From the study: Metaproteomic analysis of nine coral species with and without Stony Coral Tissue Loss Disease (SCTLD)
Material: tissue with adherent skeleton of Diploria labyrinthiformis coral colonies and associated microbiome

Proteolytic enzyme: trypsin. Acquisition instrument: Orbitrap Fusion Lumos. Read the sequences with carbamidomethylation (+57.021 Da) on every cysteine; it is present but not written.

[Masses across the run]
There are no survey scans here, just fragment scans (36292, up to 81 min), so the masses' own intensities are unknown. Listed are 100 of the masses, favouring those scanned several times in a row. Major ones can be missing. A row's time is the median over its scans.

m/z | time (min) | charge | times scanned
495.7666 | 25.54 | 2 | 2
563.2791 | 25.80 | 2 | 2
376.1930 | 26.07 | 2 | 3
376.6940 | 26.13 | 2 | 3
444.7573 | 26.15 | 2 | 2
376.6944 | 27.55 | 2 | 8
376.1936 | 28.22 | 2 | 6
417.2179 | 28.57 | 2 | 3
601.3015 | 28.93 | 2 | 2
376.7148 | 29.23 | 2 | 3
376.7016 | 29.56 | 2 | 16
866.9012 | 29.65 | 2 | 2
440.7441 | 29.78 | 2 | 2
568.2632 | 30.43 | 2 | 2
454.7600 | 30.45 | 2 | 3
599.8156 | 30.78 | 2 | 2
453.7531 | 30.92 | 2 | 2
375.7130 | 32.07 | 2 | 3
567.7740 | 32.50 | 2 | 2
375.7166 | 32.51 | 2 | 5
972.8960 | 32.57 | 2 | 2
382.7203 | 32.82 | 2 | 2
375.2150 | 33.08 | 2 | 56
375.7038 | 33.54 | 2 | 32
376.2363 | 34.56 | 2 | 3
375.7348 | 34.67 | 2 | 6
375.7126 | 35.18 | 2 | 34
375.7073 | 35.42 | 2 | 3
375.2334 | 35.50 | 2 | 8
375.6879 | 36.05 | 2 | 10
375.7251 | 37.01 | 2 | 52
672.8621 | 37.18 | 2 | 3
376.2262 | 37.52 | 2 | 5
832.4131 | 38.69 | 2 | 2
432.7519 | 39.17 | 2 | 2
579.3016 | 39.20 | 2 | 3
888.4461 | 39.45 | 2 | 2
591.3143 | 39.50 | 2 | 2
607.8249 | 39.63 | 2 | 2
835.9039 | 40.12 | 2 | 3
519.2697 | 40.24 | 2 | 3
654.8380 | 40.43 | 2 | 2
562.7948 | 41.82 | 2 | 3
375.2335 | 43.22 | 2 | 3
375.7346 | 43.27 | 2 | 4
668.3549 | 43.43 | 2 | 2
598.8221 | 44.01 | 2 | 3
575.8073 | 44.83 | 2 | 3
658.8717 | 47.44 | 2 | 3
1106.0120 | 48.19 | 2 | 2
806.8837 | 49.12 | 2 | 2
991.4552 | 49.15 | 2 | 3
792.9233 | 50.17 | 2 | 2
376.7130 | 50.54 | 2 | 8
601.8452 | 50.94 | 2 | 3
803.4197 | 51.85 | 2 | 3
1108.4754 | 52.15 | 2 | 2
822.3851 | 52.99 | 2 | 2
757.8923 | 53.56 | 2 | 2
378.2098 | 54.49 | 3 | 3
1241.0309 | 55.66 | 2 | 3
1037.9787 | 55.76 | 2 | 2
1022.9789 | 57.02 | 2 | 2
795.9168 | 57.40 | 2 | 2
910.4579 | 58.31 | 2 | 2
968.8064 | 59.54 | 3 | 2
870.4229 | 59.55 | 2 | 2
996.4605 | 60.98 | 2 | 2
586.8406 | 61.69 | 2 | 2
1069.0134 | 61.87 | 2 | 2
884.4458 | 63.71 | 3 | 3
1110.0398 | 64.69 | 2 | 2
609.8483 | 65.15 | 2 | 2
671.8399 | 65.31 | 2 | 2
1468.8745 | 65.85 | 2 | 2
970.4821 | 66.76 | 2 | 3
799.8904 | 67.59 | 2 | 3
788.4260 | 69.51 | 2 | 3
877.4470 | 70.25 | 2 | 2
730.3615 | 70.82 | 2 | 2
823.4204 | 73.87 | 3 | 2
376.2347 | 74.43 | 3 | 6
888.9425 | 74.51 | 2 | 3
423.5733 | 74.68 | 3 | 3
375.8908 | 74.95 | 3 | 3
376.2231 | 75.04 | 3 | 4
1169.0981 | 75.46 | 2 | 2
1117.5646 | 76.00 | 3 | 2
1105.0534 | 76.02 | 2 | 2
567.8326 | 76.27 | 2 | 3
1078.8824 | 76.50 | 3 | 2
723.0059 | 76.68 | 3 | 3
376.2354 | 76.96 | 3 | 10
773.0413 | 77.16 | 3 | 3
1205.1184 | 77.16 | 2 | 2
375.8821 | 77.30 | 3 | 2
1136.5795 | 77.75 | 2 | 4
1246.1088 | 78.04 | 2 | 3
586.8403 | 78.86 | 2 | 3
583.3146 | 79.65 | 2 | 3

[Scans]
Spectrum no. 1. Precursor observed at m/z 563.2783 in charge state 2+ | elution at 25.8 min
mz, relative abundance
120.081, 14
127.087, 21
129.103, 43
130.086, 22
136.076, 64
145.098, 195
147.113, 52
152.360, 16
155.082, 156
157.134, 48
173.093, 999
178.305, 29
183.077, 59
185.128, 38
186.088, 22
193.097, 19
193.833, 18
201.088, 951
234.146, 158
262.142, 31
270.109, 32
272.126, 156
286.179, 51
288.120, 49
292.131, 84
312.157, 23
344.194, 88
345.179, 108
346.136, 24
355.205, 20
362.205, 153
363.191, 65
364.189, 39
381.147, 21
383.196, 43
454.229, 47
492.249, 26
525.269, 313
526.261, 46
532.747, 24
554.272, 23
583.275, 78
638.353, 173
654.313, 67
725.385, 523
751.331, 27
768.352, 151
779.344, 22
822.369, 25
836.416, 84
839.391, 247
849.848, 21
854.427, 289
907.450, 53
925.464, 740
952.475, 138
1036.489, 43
Rank 1: AEAESLYQSK (near certain, 99%)
Assignments: 173.093 = a2, 201.088 = b2, 925.464 = y8, 725.385 = y6, 525.269 = y4, 854.427 = y7, 638.353 = y5, 234.146 = y2, 272.126 = b3, 362.205 = y3, 345.179 = y3-NH3, 344.194 = y3-H2O, 836.416 = y7-H2O, 292.131 = YQ internal, 583.275 = b6-H2O, 136.076 = Imm-Y, 183.077 = b2-H2O, 907.450 = y8-H2O, 147.113 = y1, 288.120 = AES internal, 454.229 = y8-H2O^2+, 129.103 = y1-H2O, 1036.489 = y9-H2O, 364.189 = SLY internal, 270.109 = AES-H2O internal, 492.249 = SLYQ internal, 554.272 = prec-H2O^2+, 130.086 = y1-NH3

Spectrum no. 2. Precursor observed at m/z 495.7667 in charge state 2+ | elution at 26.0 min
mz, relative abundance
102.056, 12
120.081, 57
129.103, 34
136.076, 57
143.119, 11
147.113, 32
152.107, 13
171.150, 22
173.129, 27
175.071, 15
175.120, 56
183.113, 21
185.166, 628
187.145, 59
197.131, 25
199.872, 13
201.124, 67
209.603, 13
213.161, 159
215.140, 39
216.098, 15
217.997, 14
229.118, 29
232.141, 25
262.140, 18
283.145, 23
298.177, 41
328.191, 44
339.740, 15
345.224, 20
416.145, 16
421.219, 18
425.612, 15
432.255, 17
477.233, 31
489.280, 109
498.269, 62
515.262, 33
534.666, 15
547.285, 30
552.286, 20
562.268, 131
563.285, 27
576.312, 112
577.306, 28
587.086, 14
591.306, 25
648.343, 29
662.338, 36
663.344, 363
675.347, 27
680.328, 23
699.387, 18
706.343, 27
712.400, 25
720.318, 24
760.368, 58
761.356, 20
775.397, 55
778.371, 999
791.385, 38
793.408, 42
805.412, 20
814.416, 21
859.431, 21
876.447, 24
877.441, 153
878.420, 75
Rank 1: LVDSSGSIGR (likely, 75%); else IVDSSGSIGR (long shot, 20%)
Leucine and isoleucine cannot be told apart here.
Assignments, taking the likeliest candidate: 778.371 = y8, 185.166 = a2, 663.344 = y7, 213.161 = b2, 877.441 = y9, 576.312 = y6, 489.280 = y5, 201.124 = SI internal, 760.368 = y8-H2O, 175.120 = y1, 328.191 = b3, 173.129 = SI-CO internal, 232.141 = y2, 183.113 = SI-H2O internal, 859.431 = y9-H2O, 345.224 = y3, 432.255 = y4, 175.071 = SS internal

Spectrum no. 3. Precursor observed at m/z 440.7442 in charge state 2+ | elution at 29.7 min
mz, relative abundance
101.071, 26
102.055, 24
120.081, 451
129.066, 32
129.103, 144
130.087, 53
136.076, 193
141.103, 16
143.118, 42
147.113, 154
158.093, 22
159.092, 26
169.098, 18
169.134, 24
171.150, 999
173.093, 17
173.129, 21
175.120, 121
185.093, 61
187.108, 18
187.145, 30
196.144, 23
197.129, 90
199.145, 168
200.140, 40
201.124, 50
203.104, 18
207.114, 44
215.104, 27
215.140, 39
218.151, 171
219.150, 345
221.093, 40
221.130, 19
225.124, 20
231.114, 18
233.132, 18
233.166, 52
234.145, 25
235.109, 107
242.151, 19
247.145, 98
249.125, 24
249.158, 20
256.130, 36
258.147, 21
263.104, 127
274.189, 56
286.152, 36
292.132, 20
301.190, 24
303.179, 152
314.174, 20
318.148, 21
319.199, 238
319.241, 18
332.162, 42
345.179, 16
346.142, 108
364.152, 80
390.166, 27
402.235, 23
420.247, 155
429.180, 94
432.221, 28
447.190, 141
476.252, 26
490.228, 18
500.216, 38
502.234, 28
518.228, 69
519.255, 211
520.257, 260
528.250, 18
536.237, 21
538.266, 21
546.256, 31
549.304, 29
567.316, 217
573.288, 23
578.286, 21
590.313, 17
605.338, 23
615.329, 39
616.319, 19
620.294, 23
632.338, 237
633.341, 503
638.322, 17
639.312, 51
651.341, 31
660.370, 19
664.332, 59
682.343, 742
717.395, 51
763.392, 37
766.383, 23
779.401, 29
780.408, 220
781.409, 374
Rank 1: VVDFTTAK (near certain, 99%)
Assignments: 171.150 = a2, 682.343 = y6, 120.081 = Imm-F, 781.409 = y7, 319.199 = y3, 567.316 = y5, 218.151 = y2, 199.145 = b2, 420.247 = y4, 147.113 = y1, 129.103 = y1-H2O, 263.104 = DF internal, 346.142 = DFT-H2O internal, 235.109 = DF-CO internal, 364.152 = DFT internal, 185.093 = TT-H2O internal, 664.332 = y6-H2O, 130.087 = y1-NH3, 201.124 = y2-NH3, 200.140 = y2-H2O, 549.304 = y5-H2O, 215.104 = VD internal, 249.125 = FT internal, 301.190 = y3-H2O, 402.235 = y4-H2O, 314.174 = b3, 221.130 = FT-CO internal, 187.108 = VD-CO internal, 231.114 = FT-H2O internal, 203.104 = TT internal, 173.093 = TA internal

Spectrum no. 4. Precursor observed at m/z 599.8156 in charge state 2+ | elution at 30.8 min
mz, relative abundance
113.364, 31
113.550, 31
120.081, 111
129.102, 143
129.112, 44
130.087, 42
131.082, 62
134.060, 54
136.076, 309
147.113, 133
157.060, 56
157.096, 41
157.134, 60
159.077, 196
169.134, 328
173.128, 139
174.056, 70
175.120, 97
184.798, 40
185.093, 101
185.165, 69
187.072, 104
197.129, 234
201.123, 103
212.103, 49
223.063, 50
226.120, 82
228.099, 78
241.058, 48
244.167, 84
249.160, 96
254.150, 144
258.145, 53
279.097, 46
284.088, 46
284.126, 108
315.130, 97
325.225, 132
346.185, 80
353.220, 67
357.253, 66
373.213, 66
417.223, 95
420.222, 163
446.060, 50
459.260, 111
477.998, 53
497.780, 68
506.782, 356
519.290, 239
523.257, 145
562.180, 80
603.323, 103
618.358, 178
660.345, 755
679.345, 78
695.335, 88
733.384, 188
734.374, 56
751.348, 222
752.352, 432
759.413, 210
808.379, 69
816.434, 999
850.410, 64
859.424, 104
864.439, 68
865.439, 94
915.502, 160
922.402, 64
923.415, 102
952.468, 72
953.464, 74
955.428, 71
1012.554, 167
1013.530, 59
Rank 1: GEPVGVGSVAGGGR (near certain, 99%)
Assignments: 816.434 = y10, 660.345 = y8, 506.782 = y12^2+, 759.413 = y9, 159.077 = a2, 1012.554 = y12, 915.502 = y11, 254.150 = PVG internal, 284.126 = b3, 187.072 = b2, 603.323 = y7, 175.120 = y1, 417.223 = y5, 346.185 = y4, 497.780 = y12-H2O^2+, 353.220 = PVGV internal, 258.145 = SVA internal, 129.112 = Imm-R

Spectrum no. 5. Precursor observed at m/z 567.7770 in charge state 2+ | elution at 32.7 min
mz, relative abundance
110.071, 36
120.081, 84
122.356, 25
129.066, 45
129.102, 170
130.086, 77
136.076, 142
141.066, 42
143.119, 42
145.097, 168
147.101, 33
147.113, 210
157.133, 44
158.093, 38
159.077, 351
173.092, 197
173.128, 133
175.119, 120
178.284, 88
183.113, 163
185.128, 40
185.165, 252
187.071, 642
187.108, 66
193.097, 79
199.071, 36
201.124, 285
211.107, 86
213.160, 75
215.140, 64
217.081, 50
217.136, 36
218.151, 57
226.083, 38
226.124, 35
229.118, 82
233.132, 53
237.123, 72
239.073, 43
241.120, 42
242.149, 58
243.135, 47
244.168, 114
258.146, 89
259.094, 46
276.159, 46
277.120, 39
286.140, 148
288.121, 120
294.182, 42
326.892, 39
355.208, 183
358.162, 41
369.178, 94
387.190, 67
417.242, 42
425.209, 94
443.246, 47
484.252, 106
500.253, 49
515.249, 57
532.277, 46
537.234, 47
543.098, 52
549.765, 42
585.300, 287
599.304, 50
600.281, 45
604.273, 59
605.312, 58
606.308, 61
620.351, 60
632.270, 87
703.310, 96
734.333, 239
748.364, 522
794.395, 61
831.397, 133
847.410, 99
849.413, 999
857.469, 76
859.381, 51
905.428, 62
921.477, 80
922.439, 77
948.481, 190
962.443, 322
Rank 1: DAVTYTEHAK (near certain, 99%)
Assignments: 849.413 = y7, 187.071 = b2, 748.364 = y6, 159.077 = a2, 585.300 = y5, 201.124 = y2-NH3, 147.113 = y1, 948.481 = y8, 355.208 = y3, 129.102 = y1-H2O, 286.140 = b3, 136.076 = Imm-Y, 831.397 = y7-H2O, 484.252 = y4, 425.209 = y7^2+, 369.178 = b4-H2O, 258.146 = a3, 130.086 = y1-NH3, 387.190 = b4, 218.151 = y2, 110.071 = Imm-H

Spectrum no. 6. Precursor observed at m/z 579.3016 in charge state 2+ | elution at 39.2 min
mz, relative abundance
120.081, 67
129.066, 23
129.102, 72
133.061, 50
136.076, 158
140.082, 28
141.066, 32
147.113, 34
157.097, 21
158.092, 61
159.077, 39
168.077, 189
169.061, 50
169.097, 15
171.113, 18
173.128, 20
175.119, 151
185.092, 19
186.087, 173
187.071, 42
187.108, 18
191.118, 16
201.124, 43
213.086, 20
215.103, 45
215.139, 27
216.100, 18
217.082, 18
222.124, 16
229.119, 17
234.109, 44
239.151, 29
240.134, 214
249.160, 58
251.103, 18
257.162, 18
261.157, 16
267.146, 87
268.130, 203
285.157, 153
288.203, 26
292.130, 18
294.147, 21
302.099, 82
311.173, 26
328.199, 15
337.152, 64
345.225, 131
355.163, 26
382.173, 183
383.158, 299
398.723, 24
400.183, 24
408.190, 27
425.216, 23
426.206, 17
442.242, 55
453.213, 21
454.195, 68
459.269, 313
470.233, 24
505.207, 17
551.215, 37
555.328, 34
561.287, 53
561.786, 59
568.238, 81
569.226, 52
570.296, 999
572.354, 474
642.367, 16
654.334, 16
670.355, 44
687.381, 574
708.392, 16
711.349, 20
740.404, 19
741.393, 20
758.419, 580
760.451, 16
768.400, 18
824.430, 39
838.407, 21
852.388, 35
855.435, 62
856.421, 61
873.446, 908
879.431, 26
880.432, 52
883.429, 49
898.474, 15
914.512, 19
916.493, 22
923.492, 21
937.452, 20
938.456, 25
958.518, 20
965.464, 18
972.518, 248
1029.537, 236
Rank 1: QGVDADINGLR (near certain, 99%)
Assignments: 570.296 = prec-H2O^2+, 873.446 = y8, 758.419 = y7, 687.381 = y6, 572.354 = y5, 459.269 = y4, 383.158 = b4-NH3, 972.518 = y9, 1029.537 = y10, 268.130 = b3-NH3, 168.077 = b2-H2O, 382.173 = b4-H2O, 186.087 = b2, 285.157 = b3, 175.119 = y1, 345.225 = y3, 267.146 = b3-H2O, 302.099 = DAD internal, 568.238 = b6-H2O, 129.102 = GV-CO internal, 454.195 = b5-NH3, 855.435 = y8-H2O, 856.421 = y8-NH3, 158.092 = a2, 442.242 = y4-NH3, 569.226 = b6-NH3, 169.061 = b2-NH3, 215.103 = VD internal, 670.355 = y6-NH3, 201.124 = DI-CO internal, 187.071 = DA internal, 159.077 = DA-CO internal, 852.388 = b9-H2O, 555.328 = y5-NH3, 288.203 = y2, 400.183 = b4, 453.213 = b5-H2O, 157.097 = GV internal, 741.393 = y7-NH3, 740.404 = y7-H2O, 187.108 = VD-CO internal, 965.464 = b10-H2O, 171.113 = GL internal, 257.162 = a3, 229.119 = DI internal, 328.199 = y3-NH3

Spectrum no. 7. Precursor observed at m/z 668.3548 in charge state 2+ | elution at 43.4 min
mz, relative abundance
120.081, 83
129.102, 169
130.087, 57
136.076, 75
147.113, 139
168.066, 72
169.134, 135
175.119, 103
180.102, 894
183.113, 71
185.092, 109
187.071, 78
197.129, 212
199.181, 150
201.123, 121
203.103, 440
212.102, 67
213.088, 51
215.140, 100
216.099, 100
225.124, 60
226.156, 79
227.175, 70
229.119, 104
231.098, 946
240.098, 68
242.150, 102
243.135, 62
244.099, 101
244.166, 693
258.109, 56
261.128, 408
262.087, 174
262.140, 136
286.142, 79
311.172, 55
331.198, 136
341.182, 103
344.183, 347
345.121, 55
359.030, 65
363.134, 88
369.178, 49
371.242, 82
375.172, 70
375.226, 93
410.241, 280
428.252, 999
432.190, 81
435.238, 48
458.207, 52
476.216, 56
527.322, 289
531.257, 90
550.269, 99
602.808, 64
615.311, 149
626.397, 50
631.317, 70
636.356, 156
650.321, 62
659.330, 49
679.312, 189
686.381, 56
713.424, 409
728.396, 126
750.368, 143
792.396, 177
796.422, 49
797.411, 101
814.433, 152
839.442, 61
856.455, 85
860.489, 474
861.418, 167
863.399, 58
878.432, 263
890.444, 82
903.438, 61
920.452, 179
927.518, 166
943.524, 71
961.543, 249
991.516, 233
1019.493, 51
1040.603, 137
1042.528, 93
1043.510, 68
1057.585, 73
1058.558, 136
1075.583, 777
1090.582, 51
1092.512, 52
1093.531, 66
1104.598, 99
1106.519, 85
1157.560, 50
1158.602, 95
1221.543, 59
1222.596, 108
Rank 1: IM[Oxidation]NTFSVVPSPK (near certain, 99%)
Assignments: 428.252 = y4, 1075.583 = y10, 244.166 = y2, 860.489 = y8, 713.424 = y7, 261.128 = b2, 527.322 = y5, 410.241 = y4-H2O, 961.543 = y9, 197.129 = b2-CH4SO, 129.102 = y1-H2O, 636.356 = prec-CH4SO^2+, 147.113 = y1, 331.198 = y3, 1058.558 = y10-NH3, 363.134 = M[Oxidation]NT internal, 120.081 = Imm-F, 890.444 = b8-H2O, 226.156 = y2-H2O, 1057.585 = y10-H2O, 943.524 = y9-H2O, 375.172 = b3, 602.808 = y11-H2O^2+, 130.087 = y1-NH3, 476.216 = b4, 345.121 = M[Oxidation]NT-H2O internal, 311.172 = b3-CH4SO, 458.207 = b4-H2O, 626.397 = y6

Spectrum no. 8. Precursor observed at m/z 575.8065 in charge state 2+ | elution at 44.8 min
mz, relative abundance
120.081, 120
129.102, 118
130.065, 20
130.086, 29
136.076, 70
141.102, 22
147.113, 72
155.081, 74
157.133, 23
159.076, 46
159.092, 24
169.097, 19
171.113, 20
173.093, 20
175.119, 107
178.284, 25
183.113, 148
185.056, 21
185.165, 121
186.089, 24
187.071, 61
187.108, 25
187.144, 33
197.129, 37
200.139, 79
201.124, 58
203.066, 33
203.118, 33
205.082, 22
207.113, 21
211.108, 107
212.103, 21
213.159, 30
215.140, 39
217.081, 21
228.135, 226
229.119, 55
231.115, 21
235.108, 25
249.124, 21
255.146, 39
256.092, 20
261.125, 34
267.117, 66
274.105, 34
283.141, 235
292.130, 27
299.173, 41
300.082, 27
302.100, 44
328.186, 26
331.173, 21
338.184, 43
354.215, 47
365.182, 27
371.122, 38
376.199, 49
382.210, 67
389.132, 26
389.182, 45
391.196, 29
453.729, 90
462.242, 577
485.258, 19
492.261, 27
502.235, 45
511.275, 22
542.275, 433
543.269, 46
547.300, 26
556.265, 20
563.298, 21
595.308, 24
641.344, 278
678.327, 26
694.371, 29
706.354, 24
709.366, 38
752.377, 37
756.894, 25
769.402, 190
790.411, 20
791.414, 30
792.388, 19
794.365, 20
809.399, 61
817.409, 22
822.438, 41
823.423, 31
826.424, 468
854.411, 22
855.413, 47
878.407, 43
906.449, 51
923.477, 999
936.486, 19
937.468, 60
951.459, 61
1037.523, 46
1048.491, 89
Rank 1: LNPGQVGFYR (near certain, 99%)
Assignments: 923.477 = y8, 462.242 = y8^2+, 826.424 = y7, 542.275 = y4, 641.344 = y5, 283.141 = PGQ internal, 228.135 = b2, 769.402 = y6, 120.081 = Imm-F, 175.119 = y1, 211.108 = b2-NH3, 453.729 = y8-NH3^2+, 200.139 = a2, 155.081 = PG internal, 136.076 = Imm-Y, 382.210 = b4, 809.399 = y7-NH3, 906.449 = y8-NH3, 354.215 = a4, 1037.523 = y9, 338.184 = y2, 752.377 = y6-NH3, 492.261 = b5-H2O, 365.182 = b4-NH3, 186.089 = GQ internal, 212.103 = NP internal, 485.258 = y3

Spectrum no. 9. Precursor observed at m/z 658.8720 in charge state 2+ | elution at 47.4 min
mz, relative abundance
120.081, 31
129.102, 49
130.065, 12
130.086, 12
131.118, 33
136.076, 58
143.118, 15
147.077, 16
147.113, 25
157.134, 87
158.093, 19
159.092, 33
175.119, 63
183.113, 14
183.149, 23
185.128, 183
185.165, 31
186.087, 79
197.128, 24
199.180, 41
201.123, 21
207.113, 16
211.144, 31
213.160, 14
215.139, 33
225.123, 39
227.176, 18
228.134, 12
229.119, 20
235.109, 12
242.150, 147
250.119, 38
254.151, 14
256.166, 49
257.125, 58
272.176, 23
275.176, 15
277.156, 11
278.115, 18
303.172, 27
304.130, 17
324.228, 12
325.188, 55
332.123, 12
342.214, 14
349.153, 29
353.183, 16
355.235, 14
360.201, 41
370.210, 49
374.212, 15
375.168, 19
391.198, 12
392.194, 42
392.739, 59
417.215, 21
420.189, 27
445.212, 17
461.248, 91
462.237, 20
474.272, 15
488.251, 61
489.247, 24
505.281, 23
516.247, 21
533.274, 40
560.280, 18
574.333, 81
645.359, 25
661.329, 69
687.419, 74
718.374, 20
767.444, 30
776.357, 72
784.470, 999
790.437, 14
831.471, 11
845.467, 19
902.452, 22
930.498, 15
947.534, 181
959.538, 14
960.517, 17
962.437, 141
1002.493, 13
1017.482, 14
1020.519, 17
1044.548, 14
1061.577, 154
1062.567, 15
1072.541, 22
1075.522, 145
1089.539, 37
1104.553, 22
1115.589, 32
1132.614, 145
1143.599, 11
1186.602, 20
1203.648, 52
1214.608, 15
Rank 1: LAANYPLLTGQR (near certain, 99%)
Assignments: 784.470 = y7, 185.128 = b2, 947.534 = y8, 1061.577 = y9, 1132.614 = y10, 461.248 = y4, 157.134 = a2, 574.333 = y5, 186.087 = AN internal, 687.419 = y6, 175.119 = y1, 488.251 = NYPL internal, 392.739 = y7^2+, 136.076 = Imm-Y, 257.125 = AAN internal, 1203.648 = y11, 370.210 = b4, 256.166 = b3, 360.201 = y3, 199.180 = LL-CO internal, 533.274 = b5, 250.119 = NY-CO internal, 215.139 = LT internal, 1115.589 = y10-NH3, 211.144 = PL internal, 767.444 = y7-NH3, 349.153 = ANY internal, 420.189 = AANY internal, 197.128 = LT-H2O internal, 183.149 = PL-CO internal, 505.281 = a5, 516.247 = b5-NH3, 375.168 = NYP internal, 158.093 = y1-NH3, 227.176 = LL internal, 278.115 = NY internal, 353.183 = b4-NH3, 374.212 = YPL internal, 474.272 = y8^2+, 930.498 = y8-NH3, 1044.548 = y9-NH3, 342.214 = a4, 324.228 = PLL internal

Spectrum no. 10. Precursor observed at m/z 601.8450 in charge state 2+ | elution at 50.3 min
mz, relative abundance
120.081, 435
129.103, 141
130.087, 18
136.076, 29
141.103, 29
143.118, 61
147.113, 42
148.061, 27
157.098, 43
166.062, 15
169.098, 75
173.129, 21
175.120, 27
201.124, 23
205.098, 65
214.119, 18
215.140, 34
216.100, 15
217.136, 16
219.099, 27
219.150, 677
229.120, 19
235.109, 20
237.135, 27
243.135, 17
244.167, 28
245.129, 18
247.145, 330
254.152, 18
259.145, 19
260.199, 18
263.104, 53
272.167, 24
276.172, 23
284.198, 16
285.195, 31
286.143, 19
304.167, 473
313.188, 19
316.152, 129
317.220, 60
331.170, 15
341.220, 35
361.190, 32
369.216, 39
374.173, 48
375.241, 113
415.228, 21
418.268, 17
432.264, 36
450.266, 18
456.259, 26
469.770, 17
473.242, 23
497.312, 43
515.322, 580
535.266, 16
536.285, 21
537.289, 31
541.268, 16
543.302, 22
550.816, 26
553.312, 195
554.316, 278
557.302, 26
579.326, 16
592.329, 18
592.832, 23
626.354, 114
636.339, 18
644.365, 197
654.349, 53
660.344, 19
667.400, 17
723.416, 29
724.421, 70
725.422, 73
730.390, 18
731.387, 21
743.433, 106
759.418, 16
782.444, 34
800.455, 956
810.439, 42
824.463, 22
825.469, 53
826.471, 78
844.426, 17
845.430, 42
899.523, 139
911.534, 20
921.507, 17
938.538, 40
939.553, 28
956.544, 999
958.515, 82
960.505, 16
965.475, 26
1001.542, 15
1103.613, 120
Rank 1: VFGVGVEPTGLK (near certain, 99%)
Assignments: 956.544 = y10, 800.455 = y8, 219.150 = a2, 515.322 = y5, 304.167 = b3, 120.081 = Imm-F, 247.145 = b2, 644.365 = y6, 129.103 = y1-H2O, 899.523 = y9, 1103.613 = y11, 626.354 = y6-H2O, 743.433 = y7, 725.422 = y7-H2O, 205.098 = FG internal, 317.220 = y3, 157.098 = GV internal, 497.312 = y5-H2O, 147.113 = y1, 938.538 = y10-H2O, 369.216 = PTGL internal, 782.444 = y8-H2O, 361.190 = FGVG internal, 201.124 = VE-CO internal, 276.172 = a3, 543.302 = y11-H2O^2+, 286.143 = GVE internal, 229.120 = VE internal, 313.188 = GVGV internal, 450.266 = y9^2+, 214.119 = GVG internal, 130.087 = y1-NH3, 260.199 = y2, 418.268 = y4, 469.770 = y10-H2O^2+

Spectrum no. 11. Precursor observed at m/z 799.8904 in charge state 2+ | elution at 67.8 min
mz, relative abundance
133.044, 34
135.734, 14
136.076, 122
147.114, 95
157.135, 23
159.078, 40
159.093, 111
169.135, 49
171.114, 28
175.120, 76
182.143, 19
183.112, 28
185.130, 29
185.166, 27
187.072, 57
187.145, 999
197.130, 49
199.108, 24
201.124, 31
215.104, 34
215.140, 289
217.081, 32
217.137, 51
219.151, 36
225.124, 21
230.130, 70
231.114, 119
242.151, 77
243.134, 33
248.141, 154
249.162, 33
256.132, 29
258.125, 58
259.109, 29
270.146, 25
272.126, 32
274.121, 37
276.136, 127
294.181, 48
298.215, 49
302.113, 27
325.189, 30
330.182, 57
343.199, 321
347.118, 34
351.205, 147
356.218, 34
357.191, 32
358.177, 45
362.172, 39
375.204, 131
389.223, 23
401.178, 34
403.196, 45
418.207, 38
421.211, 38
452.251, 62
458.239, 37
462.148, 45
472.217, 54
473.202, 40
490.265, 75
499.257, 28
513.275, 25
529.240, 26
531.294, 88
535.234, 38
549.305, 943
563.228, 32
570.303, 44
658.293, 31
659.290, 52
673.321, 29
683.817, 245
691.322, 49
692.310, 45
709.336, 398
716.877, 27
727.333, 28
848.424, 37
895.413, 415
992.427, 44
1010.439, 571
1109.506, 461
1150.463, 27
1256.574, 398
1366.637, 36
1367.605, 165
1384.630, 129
Rank 1: TIQFVDWCPTGFK (near certain, 99%)
Assignments: 187.145 = a2, 549.305 = y5, 1010.439 = y8, 1109.506 = y9, 895.413 = y7, 709.336 = y6, 1256.574 = y10, 343.199 = b3, 215.140 = b2, 683.817 = y11-H2O^2+, 1367.605 = y11-NH3, 248.141 = QF-CO internal, 351.205 = y3, 375.204 = QFV internal, 1384.630 = y11, 276.136 = QF internal, 159.093 = Imm-W, 147.114 = y1, 531.294 = y5-H2O, 242.151 = IQ internal, 490.265 = b4, 452.251 = y4, 691.322 = y6-H2O, 197.130 = b2-H2O, 294.181 = y2, 462.148 = DWC internal, 403.196 = PTGF internal, 692.310 = y6-NH3, 992.427 = y8-H2O, 159.078 = TG internal, 362.172 = FVD internal, 274.121 = DW-CO internal, 1366.637 = y11-H2O, 347.118 = WC internal, 133.044 = Imm-C(cam), 215.104 = VD internal, 325.189 = b3-H2O, 171.114 = PT-CO internal, 302.113 = DW internal, 199.108 = PT internal

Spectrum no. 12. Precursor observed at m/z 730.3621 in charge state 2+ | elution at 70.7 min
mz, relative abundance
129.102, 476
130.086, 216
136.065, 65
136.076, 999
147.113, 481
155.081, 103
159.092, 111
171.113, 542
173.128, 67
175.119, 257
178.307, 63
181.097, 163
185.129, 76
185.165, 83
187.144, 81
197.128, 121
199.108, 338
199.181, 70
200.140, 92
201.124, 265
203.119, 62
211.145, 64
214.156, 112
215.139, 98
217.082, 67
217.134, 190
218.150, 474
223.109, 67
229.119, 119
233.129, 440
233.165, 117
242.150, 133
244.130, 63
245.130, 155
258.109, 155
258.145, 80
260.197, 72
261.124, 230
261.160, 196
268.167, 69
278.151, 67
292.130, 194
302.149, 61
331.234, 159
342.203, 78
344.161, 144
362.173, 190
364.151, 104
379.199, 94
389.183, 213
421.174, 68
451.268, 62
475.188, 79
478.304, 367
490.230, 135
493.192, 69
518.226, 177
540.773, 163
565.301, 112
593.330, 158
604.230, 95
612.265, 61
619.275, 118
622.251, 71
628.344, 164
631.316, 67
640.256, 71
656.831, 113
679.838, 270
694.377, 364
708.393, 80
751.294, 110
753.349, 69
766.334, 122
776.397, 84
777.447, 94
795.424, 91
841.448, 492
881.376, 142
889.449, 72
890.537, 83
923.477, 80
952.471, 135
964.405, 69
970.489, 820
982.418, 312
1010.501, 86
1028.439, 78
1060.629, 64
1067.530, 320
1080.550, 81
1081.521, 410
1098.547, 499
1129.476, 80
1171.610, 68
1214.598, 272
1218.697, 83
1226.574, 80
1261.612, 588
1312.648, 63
Rank 1: TPYQEFTDFLAK (near certain, 99%)
Assignments: 136.076 = Imm-Y, 970.489 = y8, 1261.612 = y10, 171.113 = a2, 1098.547 = y9, 841.448 = y7, 147.113 = y1, 129.102 = y1-H2O, 218.150 = y2, 233.129 = PY-CO internal, 1081.521 = y9-NH3, 478.304 = y4, 694.377 = y6, 199.108 = b2, 982.418 = b8, 679.838 = y11^2+, 201.124 = y2-NH3, 261.124 = PY internal, 130.086 = y1-NH3, 389.183 = PYQ internal, 261.160 = FL internal, 292.130 = YQ internal, 362.173 = b3, 518.226 = PYQE internal, 181.097 = b2-H2O, 540.773 = y9-H2O^2+, 331.234 = y3, 593.330 = y5, 258.109 = QE internal, 344.161 = b3-H2O, 490.230 = b4, 952.471 = y8-H2O, 766.334 = b6, 619.275 = b5, 233.165 = FL-CO internal, 364.151 = FTD internal, 200.140 = y2-H2O, 1129.476 = b9, 185.129 = LA internal, 493.192 = EFTD internal, 964.405 = b8-H2O, 421.174 = YQE internal, 631.316 = y10^2+, 217.082 = TD internal

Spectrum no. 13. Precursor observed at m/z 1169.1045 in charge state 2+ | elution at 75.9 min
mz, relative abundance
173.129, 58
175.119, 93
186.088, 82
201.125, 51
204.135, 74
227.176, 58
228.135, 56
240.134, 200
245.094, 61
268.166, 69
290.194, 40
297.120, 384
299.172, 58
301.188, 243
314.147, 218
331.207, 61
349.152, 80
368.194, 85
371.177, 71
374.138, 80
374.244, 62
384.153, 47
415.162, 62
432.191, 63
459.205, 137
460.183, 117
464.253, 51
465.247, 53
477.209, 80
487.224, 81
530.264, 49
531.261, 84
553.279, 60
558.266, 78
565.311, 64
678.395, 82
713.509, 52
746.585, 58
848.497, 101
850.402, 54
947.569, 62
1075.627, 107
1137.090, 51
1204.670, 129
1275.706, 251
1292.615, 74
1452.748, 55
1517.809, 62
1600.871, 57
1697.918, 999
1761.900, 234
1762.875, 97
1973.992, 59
Rank 1: QGQYVPM[Oxidation]EIAEQVAVIYAGVR (near certain, 99%)
Assignments: 1697.918 = y16-CH4SO, 297.120 = b3-NH3, 1275.706 = y12, 314.147 = b3, 1204.670 = y11, 460.183 = b4-NH3, 1075.627 = y10, 848.497 = y8, 175.119 = y1, 186.088 = b2, 678.395 = y6, 487.224 = PM[Oxidation]EI internal, 349.152 = GQY internal, 374.138 = PM[Oxidation]E internal, 477.209 = b4, 558.266 = b5-H2O, 565.311 = y5, 947.569 = y9, 331.207 = y3, 245.094 = PM[Oxidation] internal, 299.172 = QVA internal, 1600.871 = y15-CH4SO, 228.135 = QV internal

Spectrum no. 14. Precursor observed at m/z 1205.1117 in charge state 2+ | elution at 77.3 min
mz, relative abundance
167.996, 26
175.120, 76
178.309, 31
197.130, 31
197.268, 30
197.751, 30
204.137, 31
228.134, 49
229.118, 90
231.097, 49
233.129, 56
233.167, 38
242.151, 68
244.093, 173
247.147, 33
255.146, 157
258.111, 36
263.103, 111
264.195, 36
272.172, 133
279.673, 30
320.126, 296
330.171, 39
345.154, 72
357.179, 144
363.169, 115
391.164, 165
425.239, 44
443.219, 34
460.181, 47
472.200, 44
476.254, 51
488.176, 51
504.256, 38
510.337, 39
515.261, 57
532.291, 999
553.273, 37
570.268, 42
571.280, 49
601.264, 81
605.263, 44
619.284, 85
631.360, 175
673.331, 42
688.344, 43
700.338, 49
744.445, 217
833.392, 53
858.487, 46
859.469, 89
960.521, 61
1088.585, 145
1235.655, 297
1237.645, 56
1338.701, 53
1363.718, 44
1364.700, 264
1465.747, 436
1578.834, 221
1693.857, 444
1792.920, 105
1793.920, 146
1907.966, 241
Rank 1: FDGALNVDLTEFQTNLVPYPR (near certain, 99%)
Assignments: 532.291 = y4, 320.126 = b3, 744.445 = y6, 631.360 = y5, 244.093 = DGA internal, 391.164 = b4, 255.146 = y2-NH3, 357.179 = DGAL internal, 272.172 = y2, 363.169 = a4, 263.103 = b2, 601.264 = b6-NH3, 175.120 = y1, 242.151 = GAL internal, 515.261 = y4-NH3, 700.338 = b7-NH3, 858.487 = y7, 1363.718 = y11

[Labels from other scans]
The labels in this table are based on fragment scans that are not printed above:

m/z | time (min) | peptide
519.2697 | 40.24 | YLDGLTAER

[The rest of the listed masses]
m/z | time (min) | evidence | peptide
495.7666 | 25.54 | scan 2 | LVDSSGSIGR (I or L uncertain)
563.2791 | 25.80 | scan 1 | AEAESLYQSK
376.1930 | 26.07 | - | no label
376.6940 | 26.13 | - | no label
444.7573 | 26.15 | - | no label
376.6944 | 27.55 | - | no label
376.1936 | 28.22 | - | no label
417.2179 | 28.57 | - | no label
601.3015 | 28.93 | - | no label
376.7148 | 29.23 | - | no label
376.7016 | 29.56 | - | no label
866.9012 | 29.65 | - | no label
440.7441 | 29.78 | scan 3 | VVDFTTAK
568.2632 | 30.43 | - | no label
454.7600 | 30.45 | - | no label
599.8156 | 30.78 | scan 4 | GEPVGVGSVAGGGR
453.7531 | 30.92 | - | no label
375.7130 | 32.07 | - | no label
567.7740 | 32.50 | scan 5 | DAVTYTEHAK
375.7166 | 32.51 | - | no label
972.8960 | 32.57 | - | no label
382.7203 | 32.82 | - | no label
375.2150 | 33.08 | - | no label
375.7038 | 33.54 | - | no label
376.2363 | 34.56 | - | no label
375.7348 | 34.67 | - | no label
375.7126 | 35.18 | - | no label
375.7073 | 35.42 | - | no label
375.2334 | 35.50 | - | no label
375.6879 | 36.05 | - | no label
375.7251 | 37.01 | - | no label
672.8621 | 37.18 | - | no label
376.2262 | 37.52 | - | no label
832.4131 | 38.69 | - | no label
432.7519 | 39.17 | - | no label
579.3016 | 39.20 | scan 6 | QGVDADINGLR
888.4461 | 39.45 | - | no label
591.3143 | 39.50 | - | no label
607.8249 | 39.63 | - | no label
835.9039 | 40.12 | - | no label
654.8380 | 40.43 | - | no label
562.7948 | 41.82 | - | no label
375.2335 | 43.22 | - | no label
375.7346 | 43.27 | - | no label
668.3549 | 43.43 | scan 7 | IM[Oxidation]NTFSVVPSPK
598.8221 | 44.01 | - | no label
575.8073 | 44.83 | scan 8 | LNPGQVGFYR
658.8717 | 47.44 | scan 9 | LAANYPLLTGQR
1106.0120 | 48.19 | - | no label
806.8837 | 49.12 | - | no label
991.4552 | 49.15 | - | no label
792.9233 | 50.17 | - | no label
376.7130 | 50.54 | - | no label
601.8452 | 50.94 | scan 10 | VFGVGVEPTGLK
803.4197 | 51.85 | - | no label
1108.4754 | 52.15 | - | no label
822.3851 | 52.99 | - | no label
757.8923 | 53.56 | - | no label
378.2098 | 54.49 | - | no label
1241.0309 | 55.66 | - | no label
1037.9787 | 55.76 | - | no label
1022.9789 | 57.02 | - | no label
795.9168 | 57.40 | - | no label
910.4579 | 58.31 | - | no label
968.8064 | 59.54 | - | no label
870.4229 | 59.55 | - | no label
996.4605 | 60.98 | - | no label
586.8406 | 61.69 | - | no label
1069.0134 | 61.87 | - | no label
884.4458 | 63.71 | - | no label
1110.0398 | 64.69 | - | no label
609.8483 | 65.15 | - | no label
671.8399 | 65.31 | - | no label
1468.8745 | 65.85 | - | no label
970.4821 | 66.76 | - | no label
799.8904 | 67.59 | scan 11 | TIQFVDWCPTGFK
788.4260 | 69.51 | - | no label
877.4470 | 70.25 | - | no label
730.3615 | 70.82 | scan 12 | TPYQEFTDFLAK
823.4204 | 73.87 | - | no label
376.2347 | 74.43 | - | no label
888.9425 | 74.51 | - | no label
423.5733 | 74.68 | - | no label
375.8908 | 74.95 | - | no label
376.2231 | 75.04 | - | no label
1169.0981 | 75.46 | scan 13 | QGQYVPM[Oxidation]EIAEQVAVIYAGVR
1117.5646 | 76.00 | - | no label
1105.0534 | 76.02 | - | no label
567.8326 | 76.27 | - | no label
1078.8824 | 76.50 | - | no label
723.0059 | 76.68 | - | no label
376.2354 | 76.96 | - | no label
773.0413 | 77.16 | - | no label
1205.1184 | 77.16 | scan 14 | FDGALNVDLTEFQTNLVPYPR
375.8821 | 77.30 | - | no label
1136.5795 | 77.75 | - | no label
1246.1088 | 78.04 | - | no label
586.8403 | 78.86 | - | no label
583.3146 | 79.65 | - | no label